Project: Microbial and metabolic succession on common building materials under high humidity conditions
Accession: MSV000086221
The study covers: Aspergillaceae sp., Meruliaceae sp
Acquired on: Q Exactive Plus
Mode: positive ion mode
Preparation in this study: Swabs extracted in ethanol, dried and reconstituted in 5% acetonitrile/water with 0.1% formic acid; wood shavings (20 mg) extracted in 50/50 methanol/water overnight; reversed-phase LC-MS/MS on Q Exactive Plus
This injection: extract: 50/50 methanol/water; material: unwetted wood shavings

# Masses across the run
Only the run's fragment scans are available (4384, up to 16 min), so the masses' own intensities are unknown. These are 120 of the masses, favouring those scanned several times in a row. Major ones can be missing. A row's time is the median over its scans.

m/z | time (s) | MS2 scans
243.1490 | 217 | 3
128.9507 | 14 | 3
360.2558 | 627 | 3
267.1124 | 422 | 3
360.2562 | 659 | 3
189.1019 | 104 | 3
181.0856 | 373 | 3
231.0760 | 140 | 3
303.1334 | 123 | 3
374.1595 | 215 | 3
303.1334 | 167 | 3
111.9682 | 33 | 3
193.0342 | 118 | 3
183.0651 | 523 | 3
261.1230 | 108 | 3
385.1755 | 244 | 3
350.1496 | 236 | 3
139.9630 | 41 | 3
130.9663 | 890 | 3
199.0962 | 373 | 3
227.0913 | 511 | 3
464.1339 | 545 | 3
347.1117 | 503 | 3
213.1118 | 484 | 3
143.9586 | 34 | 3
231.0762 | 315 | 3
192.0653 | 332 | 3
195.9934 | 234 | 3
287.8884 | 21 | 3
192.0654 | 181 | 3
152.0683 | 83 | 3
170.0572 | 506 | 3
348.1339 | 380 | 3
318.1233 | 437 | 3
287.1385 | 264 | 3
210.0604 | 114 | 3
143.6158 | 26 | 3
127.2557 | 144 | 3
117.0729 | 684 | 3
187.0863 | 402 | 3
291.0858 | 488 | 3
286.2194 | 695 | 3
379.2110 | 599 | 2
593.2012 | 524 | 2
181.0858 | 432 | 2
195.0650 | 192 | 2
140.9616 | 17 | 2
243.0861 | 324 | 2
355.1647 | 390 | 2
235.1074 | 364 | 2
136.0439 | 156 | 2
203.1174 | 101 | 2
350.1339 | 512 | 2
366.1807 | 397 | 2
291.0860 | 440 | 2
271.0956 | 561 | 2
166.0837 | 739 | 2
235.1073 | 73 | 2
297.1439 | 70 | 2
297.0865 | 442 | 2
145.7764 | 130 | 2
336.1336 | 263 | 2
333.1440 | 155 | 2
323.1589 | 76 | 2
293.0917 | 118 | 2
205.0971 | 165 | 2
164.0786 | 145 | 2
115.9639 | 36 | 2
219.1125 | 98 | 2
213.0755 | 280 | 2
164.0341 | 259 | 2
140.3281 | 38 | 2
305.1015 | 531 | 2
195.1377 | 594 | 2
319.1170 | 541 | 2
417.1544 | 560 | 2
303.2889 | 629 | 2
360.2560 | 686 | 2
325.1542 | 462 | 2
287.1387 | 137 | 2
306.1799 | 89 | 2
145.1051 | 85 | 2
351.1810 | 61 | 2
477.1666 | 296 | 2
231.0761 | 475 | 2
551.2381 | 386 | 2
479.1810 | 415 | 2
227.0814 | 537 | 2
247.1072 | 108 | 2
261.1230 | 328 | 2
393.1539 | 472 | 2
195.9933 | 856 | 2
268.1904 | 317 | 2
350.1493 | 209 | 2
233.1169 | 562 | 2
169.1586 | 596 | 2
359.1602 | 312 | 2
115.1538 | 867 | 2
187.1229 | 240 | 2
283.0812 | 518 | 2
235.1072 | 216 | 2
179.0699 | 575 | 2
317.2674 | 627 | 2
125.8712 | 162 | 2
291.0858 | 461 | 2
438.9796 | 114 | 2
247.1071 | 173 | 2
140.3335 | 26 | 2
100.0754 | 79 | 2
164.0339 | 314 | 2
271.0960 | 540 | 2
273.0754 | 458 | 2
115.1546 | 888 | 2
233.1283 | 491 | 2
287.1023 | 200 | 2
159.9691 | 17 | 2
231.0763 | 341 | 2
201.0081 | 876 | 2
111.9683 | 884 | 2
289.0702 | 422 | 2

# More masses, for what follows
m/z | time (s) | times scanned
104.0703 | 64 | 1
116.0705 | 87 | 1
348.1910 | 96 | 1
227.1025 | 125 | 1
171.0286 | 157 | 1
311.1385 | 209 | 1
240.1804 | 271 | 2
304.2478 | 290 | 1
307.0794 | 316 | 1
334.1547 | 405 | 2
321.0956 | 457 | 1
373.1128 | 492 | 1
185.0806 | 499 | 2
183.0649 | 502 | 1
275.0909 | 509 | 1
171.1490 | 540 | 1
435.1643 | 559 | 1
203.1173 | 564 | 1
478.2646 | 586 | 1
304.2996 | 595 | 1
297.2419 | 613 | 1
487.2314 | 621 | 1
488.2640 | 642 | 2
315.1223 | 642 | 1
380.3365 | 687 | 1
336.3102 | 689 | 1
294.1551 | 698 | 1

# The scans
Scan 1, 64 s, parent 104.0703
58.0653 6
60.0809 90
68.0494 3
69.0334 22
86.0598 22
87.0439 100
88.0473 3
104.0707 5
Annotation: Level 2: gamma-Aminobutyric acid | C4H9NO2 | [M+H]+ | NCCCC(=O)O.
Annotated peaks: 60.0809: C3H10N+ | 68.0494: C4H6N+ | 69.0334: C4H5O+ | 86.0598: C4H8NO+ | 87.0439: C4H7O2+ | 104.0707: C4H10NO2+ precursor

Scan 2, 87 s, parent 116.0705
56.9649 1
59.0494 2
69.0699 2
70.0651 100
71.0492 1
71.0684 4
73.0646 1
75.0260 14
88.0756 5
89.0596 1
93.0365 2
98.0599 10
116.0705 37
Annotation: Tentatively Proline, O=C(O)C1CCCN1 or a related isomer (C5H9NO2, [M+H]+). (p = 0.69).
Annotated peaks: 70.0651: C4H8N+ | 88.0756: C4H10NO+ | 98.0599: C5H8NO+ | 116.0705: C5H10NO2+ precursor
Possible structures for C5H9NO2 [M+H]+ (probability): 0.45 Proline, O=C(O)C1CCCN1 | 0.55 not listed

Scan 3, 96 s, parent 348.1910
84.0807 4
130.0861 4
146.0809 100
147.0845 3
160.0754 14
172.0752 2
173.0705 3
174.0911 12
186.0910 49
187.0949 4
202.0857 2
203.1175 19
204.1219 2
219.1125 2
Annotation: [2M+NH4]+ of C9H11NO2; best candidate, uncertain: Phenylalanine, NC(Cc1ccccc1)C(=O)O. This ion alone may not settle the call. (p = 0.53).
Annotated peaks: 146.0809: C6H12NO3+ | 160.0754: C10H10NO+ | 174.0911: C11H12NO+ | 186.0910: C12H12NO+ | 203.1175: C12H15N2O+

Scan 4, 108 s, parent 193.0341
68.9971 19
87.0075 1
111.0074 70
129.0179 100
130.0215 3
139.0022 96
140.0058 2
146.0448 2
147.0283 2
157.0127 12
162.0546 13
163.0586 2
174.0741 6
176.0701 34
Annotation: C6H8O7, seen as [M+H]+. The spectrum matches Citric acid, O=C(O)CC(O)(CC(=O)O)C(=O)O (MSI level 2).
Annotated peaks: 68.9971: C3HO2+ | 87.0075: C3H3O3+ | 111.0074: C5H3O3+ | 129.0179: C5H5O4+ | 147.0283: C5H7O5+ | 157.0127: C6H5O5+

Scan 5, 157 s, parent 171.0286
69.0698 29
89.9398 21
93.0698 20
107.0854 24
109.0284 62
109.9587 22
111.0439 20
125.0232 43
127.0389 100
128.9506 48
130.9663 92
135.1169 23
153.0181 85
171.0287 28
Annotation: Tentatively Gallic acid, O=C(O)c1cc(O)c(O)c(O)c1 or a related isomer (C7H6O5, [M+H]+).

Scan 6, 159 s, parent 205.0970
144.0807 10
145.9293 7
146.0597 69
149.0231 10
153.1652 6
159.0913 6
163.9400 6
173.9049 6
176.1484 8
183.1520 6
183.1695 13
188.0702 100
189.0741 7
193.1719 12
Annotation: Likely Tryptophan, NC(Cc1c[nH]c2ccccc12)C(=O)O (C11H12N2O2, [M+H]+). This scan alone may not settle the call. (p = 0.82).
Annotated peaks: 144.0807: C10H10N+ | 146.0597: C9H8NO+ | 159.0913: C10H11N2+ tryptophan immonium | 188.0702: C11H10NO2+
Possible structures for C11H12N2O2 [M+H]+ (probability): 0.82 Tryptophan, NC(Cc1c[nH]c2ccccc12)C(=O)O | 0.18 not listed

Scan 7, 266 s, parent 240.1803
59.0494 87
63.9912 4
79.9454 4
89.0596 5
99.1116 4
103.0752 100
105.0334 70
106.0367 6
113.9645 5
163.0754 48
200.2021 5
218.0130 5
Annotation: Best structure, with high confidence: Tetraglyme, COCCOCCOCCOCCOC (C10H22O5, [M+NH4]+). (p = 0.96).
Annotated peaks: 59.0494: C3H7O+ | 89.0596: C4H9O2+ from *COCCOC | 103.0752: C5H11O2+ from *CCOCCOC
Possible structures for C10H22O5 [M+NH4]+ (probability): 0.96 Tetraglyme, COCCOCCOCCOCCOC | 0.04 not listed

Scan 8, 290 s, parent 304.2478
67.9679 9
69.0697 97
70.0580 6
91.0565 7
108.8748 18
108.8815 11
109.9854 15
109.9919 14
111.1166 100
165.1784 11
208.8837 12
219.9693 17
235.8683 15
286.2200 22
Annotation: Likely 2,2,4-Trimethyl-1,3-pentadienol diisobutyrate, CC(C)C(=O)OCC(C)(C)C(OC(=O)C(C)C)C(C)C (C16H30O4, [M+NH4]+). This scan alone may not settle the call. (p = 0.83).
Annotated peaks: 69.0697: C5H9+ | 111.1166: C8H15+
Possible structures for C16H30O4 [M+NH4]+ (probability): 0.83 2,2,4-Trimethyl-1,3-pentadienol diisobutyrate, CC(C)C(=O)OCC(C)(C)C(OC(=O)C(C)C)C(C)C | 0.17 not listed

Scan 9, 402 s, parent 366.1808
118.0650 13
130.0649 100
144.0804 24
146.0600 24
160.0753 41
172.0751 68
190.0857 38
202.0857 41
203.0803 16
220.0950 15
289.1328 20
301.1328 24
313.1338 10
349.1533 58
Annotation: Tentatively NCCc1c(C(c2c[nH]c3ccccc23)C(O)CO)[nH]c2ccc(O)cc12 or a related isomer (C21H23N3O3, [M+H]+). (p = 0.52). Likely class: Indoles and derivatives.
Annotated peaks: 118.0650: C8H8N+ | 130.0649: C9H8N+ | 144.0804: C10H10N+ | 146.0600: C9H8NO+ | 160.0753: C10H10NO+ | 172.0751: C11H10NO+ | 190.0857: C11H12NO2+ | 202.0857: C12H12NO2+ | 203.0803: C11H11N2O2+ | 289.1328: C19H17N2O+ | 301.1328: C20H17N2O+ | 313.1338: C21H17N2O+ | 349.1533: C21H21N2O3+
Possible structures for C21H23N3O3 [M+H]+ (probability): 0.15 NCCc1c(C(c2c[nH]c3ccccc23)C(O)CO)[nH]c2ccc(O)cc12 | 0.85 not listed

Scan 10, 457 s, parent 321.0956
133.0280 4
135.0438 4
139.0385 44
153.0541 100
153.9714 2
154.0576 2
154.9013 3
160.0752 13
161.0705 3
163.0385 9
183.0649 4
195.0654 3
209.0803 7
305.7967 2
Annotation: Tentatively 4'-Methyl-epigallocatechin, COc1c(O)cc(C2Oc3cc(O)cc(O)c3CC2O)cc1O or a related isomer (C16H16O7, [M+H]+). (p = 0.52). Likely class: Flavonoids.
Annotated peaks: 139.0385: C7H7O3+ | 153.0541: C8H9O3+ | 163.0385: C9H7O3+ | 209.0803: C11H13O4+
Possible structures for C16H16O7 [M+H]+ (probability): 0.43 4'-Methyl-epigallocatechin, COc1c(O)cc(C2Oc3cc(O)cc(O)c3CC2O)cc1O | 0.06 COc1cc(C2Oc3cc(O)cc(O)c3CC2O)cc(O)c1O | 0.51 not listed

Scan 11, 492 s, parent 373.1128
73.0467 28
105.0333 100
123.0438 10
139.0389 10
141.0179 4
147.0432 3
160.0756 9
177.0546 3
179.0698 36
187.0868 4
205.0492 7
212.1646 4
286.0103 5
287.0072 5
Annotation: Tentatively O=C(OCC(O)COC1OC(C(=O)O)C(O)C(O)C1O)c1ccccc1 or a related isomer (C16H20O10, [M+H]+). (p = 0.58). Likely class: Organooxygen compounds.
Annotated peaks: 105.0333: C7H5O+ | 123.0438: C7H7O2+ | 139.0389: C7H7O3+ | 141.0179: C6H5O4+ | 179.0698: C10H11O3+ | 205.0492: C11H9O4+

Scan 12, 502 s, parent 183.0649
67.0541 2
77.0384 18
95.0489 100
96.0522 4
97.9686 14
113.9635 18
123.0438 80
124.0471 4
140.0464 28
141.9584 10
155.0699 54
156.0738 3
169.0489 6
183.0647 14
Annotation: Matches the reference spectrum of Syringaldehyde. Formula C9H10O4, ion [M+H]+, structure COc1cc(C=O)cc(OC)c1O.
Annotated peaks: 67.0541: C5H7+ | 77.0384: C6H5+ phenyl | 95.0489: C6H7O+ | 123.0438: C7H7O2+ | 140.0464: C7H8O3+• | 155.0699: C8H11O3+ | 183.0647: C9H11O4+ precursor

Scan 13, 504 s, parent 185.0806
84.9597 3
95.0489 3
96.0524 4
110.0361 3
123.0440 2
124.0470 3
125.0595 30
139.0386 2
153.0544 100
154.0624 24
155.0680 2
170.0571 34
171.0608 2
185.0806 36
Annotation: [M+H]+ of 3,4,5-Trimethoxyphenol (C9H12O4); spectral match. COc1cc(O)cc(OC)c1OC.
Annotated peaks: 123.0440: C7H7O2+ | 125.0595: C7H9O2+ | 139.0386: C7H7O3+ | 153.0544: C8H9O3+ | 154.0624: C8H10O3+• | 170.0571: C8H10O4+• | 185.0806: C9H13O4+ precursor

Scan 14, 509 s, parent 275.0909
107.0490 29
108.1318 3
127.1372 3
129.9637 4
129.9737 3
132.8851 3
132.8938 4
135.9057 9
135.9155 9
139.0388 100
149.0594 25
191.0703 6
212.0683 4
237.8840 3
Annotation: [M+H]+ of C15H14O5; best candidate, uncertain: Afzelechin, Oc1ccc(C2Oc3cc(O)cc(O)c3CC2O)cc1. (p = 0.66).
Annotated peaks: 107.0490: C7H7O+ | 139.0388: C7H7O3+ | 149.0594: C9H9O2+ | 191.0703: C11H11O3+
Possible structures for C15H14O5 [M+H]+ (probability): 0.66 Afzelechin, Oc1ccc(C2Oc3cc(O)cc(O)c3CC2O)cc1 | 0.34 not listed

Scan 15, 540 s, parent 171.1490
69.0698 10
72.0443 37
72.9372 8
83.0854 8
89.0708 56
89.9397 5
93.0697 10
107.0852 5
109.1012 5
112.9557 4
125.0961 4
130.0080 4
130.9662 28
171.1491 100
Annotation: Tentatively 3-Cyclohexyl-1,1-dimethylurea, CN(C)C(=O)NC1CCCCC1 or a related isomer (C9H18N2O, [M+H]+). (p = 0.54).
Annotated peaks: 69.0698: C5H9+ | 72.0443: C3H6NO+ | 83.0854: C6H11+ | 89.0708: C3H9N2O+ | 93.0697: C7H9+ | 107.0852: C8H11+ | 109.1012: C8H13+ | 125.0961: C8H13O+ | 171.1491: C9H19N2O+ precursor
Possible structures for C9H18N2O [M+H]+ (probability): 0.41 3-Cyclohexyl-1,1-dimethylurea, CN(C)C(=O)NC1CCCCC1 | 0.59 not listed

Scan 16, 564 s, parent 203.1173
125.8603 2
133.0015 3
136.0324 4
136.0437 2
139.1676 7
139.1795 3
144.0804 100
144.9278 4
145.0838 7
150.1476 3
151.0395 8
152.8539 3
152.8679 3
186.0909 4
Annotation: [M+H]+ of C12H14N2O; best candidate, uncertain: N-Acetyltryptamine, CC(=O)NCCc1c[nH]c2ccccc12. (p = 0.70).
Annotated peaks: 144.0804: C10H10N+
Possible structures for C12H14N2O [M+H]+ (probability): 0.70 N-Acetyltryptamine, CC(=O)NCCc1c[nH]c2ccccc12 | 0.30 not listed

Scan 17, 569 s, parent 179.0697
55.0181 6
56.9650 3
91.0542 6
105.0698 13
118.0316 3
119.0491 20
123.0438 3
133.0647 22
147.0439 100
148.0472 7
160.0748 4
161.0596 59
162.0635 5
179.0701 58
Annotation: Level 2: Coniferyl aldehyde | C10H10O3 | [M+H]+ | COc1cc(C=CC=O)ccc1O.
Annotated peaks: 55.0181: C3H3O+ | 91.0542: C7H7+ benzyl/tropylium | 105.0698: C8H9+ | 119.0491: C8H7O+ | 123.0438: C7H7O2+ from *c1ccc(O)c(OC)c1 | 133.0647: C9H9O+ | 147.0439: C9H7O2+ coumaroyl acylium | 161.0596: C10H9O2+ | 179.0701: C10H11O3+ precursor

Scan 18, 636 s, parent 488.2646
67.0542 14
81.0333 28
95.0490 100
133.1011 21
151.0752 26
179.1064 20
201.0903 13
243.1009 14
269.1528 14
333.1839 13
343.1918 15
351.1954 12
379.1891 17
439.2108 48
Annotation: Tentatively Methyl angolensate, C=C1C2CCC3(C)C(c4ccoc4)OC(=O)CC13OC1CC(=O)C(C)(C)C(CC(=O)OC)C12C or a related isomer (C27H34O7, [M+NH4]+). (p = 0.51).
Annotated peaks: 67.0542: C5H7+ | 81.0333: C5H5O+ | 95.0490: C6H7O+ | 133.1011: C10H13+ | 151.0752: C9H11O2+ | 179.1064: C11H15O2+ | 201.0903: C13H13O2+ | 243.1009: C15H15O3+ | 269.1528: C18H21O2+ | 343.1918: C24H25NO+• | 351.1954: C23H27O3+ | 379.1891: C24H27O4+ | 439.2108: C26H31O6+

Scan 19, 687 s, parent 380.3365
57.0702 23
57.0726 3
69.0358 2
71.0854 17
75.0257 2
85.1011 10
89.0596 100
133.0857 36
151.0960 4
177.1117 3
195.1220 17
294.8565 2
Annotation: Likely 3,6,9,12-Tetraoxatetracosan-1-ol, CCCCCCCCCCCCOCCOCCOCCOCCO or a close isomer (C20H42O5, [M+NH4]+). (p = 0.81).
Annotated peaks: 57.0702: C4H9+ | 71.0854: C5H11+ | 85.1011: C6H13+ | 151.0960: C6H15O4+ | 195.1220: C8H19O5+

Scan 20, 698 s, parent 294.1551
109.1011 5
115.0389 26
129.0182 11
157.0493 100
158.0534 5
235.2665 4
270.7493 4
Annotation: Likely Triethyl citrate, CCOC(=O)CC(O)(CC(=O)OCC)C(=O)OCC (C12H20O7, [M+NH4]+). (p = 0.87).
Annotated peaks: 109.1011: C8H13+ | 115.0389: C5H7O3+ | 129.0182: C5H5O4+ | 157.0493: C7H9O4+
Possible structures for C12H20O7 [M+NH4]+ (probability): 0.87 Triethyl citrate, CCOC(=O)CC(O)(CC(=O)OCC)C(=O)OCC | 0.13 not listed

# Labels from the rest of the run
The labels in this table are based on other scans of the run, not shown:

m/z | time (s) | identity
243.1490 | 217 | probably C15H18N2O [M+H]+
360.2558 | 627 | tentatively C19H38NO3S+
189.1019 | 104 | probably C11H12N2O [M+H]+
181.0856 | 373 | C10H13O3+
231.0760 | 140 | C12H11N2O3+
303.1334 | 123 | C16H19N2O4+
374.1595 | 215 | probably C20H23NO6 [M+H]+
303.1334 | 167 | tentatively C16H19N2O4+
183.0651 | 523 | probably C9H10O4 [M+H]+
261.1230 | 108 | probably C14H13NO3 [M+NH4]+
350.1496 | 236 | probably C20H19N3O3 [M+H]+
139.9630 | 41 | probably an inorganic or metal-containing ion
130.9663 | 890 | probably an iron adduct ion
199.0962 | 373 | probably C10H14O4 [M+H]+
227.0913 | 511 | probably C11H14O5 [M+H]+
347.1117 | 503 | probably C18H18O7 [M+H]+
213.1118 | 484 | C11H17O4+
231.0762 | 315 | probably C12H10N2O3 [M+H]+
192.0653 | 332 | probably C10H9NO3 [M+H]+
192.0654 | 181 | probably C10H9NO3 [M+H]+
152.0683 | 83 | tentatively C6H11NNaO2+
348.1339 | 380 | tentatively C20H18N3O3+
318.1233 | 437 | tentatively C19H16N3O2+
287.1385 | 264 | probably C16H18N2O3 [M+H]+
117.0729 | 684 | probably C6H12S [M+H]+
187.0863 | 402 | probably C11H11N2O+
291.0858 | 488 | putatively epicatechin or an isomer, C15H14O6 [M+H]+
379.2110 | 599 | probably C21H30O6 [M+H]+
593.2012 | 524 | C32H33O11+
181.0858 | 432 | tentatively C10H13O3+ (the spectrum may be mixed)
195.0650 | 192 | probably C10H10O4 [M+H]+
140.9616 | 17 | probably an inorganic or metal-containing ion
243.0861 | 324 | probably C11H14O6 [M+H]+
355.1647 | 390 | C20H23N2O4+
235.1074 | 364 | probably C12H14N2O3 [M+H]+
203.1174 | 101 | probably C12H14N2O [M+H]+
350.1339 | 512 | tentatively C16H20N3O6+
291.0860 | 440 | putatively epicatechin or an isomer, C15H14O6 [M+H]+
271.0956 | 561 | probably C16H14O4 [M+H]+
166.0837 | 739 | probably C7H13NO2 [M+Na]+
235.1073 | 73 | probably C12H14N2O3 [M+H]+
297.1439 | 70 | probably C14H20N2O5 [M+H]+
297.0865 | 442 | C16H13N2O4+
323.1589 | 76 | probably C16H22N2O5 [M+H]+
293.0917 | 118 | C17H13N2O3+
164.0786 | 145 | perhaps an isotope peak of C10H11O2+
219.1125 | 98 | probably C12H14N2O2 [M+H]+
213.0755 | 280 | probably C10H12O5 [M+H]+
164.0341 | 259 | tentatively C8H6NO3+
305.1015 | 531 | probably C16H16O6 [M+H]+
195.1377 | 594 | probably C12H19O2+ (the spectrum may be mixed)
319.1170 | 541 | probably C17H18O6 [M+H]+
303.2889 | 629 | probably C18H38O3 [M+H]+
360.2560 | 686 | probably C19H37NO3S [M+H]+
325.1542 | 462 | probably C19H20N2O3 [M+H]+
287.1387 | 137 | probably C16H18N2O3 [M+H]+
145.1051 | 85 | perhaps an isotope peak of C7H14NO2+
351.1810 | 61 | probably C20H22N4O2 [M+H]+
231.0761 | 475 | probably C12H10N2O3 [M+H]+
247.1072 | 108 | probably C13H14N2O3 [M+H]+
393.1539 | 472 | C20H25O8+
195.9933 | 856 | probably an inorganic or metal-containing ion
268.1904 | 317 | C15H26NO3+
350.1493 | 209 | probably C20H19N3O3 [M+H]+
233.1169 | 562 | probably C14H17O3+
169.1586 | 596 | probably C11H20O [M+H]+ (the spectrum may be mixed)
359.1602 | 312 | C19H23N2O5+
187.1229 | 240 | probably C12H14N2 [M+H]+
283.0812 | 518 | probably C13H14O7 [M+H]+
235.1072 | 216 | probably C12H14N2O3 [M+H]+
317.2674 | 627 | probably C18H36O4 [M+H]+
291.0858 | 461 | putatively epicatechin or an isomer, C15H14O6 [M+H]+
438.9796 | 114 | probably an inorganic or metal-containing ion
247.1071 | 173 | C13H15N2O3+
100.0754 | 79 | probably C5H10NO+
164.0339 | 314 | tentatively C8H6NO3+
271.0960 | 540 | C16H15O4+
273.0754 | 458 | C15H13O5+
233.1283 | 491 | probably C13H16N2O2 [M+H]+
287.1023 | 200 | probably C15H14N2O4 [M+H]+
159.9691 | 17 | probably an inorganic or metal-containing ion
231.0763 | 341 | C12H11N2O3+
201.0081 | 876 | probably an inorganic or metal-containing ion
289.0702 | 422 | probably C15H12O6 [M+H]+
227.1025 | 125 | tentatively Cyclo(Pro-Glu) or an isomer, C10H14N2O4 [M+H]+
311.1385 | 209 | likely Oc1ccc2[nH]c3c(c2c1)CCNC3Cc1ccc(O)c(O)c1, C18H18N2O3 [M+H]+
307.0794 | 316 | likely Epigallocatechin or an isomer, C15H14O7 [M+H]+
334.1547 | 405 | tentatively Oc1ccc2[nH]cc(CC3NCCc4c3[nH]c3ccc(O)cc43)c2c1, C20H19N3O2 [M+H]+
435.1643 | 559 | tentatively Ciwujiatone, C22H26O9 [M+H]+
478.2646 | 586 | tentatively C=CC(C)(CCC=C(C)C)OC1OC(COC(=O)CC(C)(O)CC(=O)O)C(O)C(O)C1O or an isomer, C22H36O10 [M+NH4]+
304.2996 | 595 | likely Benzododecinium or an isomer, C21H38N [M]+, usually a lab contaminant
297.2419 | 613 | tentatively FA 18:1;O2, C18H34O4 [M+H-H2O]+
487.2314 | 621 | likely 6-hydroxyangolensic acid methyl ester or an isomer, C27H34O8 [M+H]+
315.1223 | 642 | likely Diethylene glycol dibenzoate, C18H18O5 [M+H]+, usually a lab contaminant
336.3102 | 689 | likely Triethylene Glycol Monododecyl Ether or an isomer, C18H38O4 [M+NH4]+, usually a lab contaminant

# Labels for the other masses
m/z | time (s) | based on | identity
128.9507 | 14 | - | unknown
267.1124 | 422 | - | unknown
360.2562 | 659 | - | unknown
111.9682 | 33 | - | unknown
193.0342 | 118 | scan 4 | putatively Citric acid, C6H8O7 [M+H]+
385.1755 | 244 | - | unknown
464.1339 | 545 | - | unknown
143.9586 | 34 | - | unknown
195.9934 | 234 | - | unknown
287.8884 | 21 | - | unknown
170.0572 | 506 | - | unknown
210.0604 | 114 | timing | probably [M+NH4]+ of the molecule that gives 193.0342 (putatively Citric acid)
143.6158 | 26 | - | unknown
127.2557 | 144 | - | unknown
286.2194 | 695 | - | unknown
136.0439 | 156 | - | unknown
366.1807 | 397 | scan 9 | tentatively NCCc1c(C(c2c[nH]c3ccccc23)C(O)CO)[nH]c2ccc(O)cc12 or an isomer, C21H23N3O3 [M+H]+
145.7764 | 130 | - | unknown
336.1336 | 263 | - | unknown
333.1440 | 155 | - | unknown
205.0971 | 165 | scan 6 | likely Tryptophan, C11H12N2O2 [M+H]+
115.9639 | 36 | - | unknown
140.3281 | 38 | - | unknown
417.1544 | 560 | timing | probably [M+H-H2O]+ of the molecule that gives 435.1643 (tentatively Ciwujiatone)
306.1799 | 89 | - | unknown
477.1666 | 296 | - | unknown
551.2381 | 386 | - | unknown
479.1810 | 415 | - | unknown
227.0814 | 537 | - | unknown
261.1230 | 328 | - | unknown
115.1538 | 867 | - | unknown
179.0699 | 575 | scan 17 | putatively Coniferyl aldehyde, C10H10O3 [M+H]+
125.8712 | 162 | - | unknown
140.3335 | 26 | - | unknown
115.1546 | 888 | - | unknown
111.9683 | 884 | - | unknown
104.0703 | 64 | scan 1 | putatively gamma-Aminobutyric acid, C4H9NO2 [M+H]+
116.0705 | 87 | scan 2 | tentatively Proline or an isomer, C5H9NO2 [M+H]+
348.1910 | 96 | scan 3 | tentatively Phenylalanine, C9H11NO2 [2M+NH4]+
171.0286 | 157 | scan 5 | tentatively Gallic acid or an isomer, C7H6O5 [M+H]+
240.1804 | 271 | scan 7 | Tetraglyme, C10H22O5 [M+NH4]+, usually a lab contaminant
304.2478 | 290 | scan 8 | likely 2,2,4-Trimethyl-1,3-pentadienol diisobutyrate, C16H30O4 [M+NH4]+, usually a lab contaminant
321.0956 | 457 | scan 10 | tentatively 4'-Methyl-epigallocatechin or an isomer, C16H16O7 [M+H]+
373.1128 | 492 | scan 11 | tentatively O=C(OCC(O)COC1OC(C(=O)O)C(O)C(O)C1O)c1ccccc1 or an isomer, C16H20O10 [M+H]+
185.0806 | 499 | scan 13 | putatively 3,4,5-Trimethoxyphenol, C9H12O4 [M+H]+
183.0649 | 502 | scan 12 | putatively Syringaldehyde, C9H10O4 [M+H]+
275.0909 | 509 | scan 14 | tentatively Afzelechin, C15H14O5 [M+H]+
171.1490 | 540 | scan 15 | tentatively 3-Cyclohexyl-1,1-dimethylurea or an isomer, C9H18N2O [M+H]+
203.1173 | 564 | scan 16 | tentatively N-Acetyltryptamine, C12H14N2O [M+H]+
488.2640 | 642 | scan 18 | tentatively Methyl angolensate or an isomer, C27H34O7 [M+NH4]+
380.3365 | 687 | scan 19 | likely 3,6,9,12-Tetraoxatetracosan-1-ol or an isomer, C20H42O5 [M+NH4]+, usually a lab contaminant
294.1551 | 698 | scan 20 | likely Triethyl citrate, C12H20O7 [M+NH4]+, usually a lab contaminant

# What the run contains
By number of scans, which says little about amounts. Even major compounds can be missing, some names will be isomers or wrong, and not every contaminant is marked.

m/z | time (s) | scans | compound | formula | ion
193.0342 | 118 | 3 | putatively Citric acid | C6H8O7 | [M+H]+
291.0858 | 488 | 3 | putatively epicatechin or an isomer | C15H14O6 | [M+H]+
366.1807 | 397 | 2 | tentatively NCCc1c(C(c2c[nH]c3ccccc23)C(O)CO)[nH]c2ccc(O)cc12 or an isomer | C21H23N3O3 | [M+H]+
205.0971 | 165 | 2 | likely Tryptophan | C11H12N2O2 | [M+H]+
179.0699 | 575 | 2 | putatively Coniferyl aldehyde | C10H10O3 | [M+H]+
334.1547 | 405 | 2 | tentatively Oc1ccc2[nH]cc(CC3NCCc4c3[nH]c3ccc(O)cc43)c2c1 | C20H19N3O2 | [M+H]+
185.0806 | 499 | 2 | putatively 3,4,5-Trimethoxyphenol | C9H12O4 | [M+H]+
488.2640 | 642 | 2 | tentatively Methyl angolensate or an isomer | C27H34O7 | [M+NH4]+
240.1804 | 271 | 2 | Tetraglyme, usually a lab contaminant | C10H22O5 | [M+NH4]+
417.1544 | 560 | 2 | tentatively Ciwujiatone | C22H26O9 | probably [M+H-H2O]+
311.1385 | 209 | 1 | likely Oc1ccc2[nH]c3c(c2c1)CCNC3Cc1ccc(O)c(O)c1 | C18H18N2O3 | [M+H]+
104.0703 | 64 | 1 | putatively gamma-Aminobutyric acid | C4H9NO2 | [M+H]+
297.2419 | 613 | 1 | tentatively FA 18:1;O2 | C18H34O4 | [M+H-H2O]+
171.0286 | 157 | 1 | tentatively Gallic acid or an isomer | C7H6O5 | [M+H]+
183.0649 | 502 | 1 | putatively Syringaldehyde | C9H10O4 | [M+H]+
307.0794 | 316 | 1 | likely Epigallocatechin or an isomer | C15H14O7 | [M+H]+
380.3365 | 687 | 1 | likely 3,6,9,12-Tetraoxatetracosan-1-ol or an isomer, usually a lab contaminant | C20H42O5 | [M+NH4]+
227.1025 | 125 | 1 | tentatively Cyclo(Pro-Glu) or an isomer | C10H14N2O4 | [M+H]+
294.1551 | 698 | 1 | likely Triethyl citrate, usually a lab contaminant | C12H20O7 | [M+NH4]+
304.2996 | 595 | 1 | likely Benzododecinium or an isomer, usually a lab contaminant | C21H38N | [M]+
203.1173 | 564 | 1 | tentatively N-Acetyltryptamine | C12H14N2O | [M+H]+
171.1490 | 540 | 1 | tentatively 3-Cyclohexyl-1,1-dimethylurea or an isomer | C9H18N2O | [M+H]+
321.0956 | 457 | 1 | tentatively 4'-Methyl-epigallocatechin or an isomer | C16H16O7 | [M+H]+
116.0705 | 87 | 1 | tentatively Proline or an isomer | C5H9NO2 | [M+H]+
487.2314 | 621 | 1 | likely 6-hydroxyangolensic acid methyl ester or an isomer | C27H34O8 | [M+H]+
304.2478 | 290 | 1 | likely 2,2,4-Trimethyl-1,3-pentadienol diisobutyrate, usually a lab contaminant | C16H30O4 | [M+NH4]+
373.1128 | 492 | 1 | tentatively O=C(OCC(O)COC1OC(C(=O)O)C(O)C(O)C1O)c1ccccc1 or an isomer | C16H20O10 | [M+H]+
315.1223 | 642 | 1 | likely Diethylene glycol dibenzoate, usually a lab contaminant | C18H18O5 | [M+H]+
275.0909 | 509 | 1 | tentatively Afzelechin | C15H14O5 | [M+H]+
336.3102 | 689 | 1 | likely Triethylene Glycol Monododecyl Ether or an isomer, usually a lab contaminant | C18H38O4 | [M+NH4]+
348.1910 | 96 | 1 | tentatively Phenylalanine | C9H11NO2 | [2M+NH4]+
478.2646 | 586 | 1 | tentatively C=CC(C)(CCC=C(C)C)OC1OC(COC(=O)CC(C)(O)CC(=O)O)C(O)C(O)C1O or an isomer | C22H36O10 | [M+NH4]+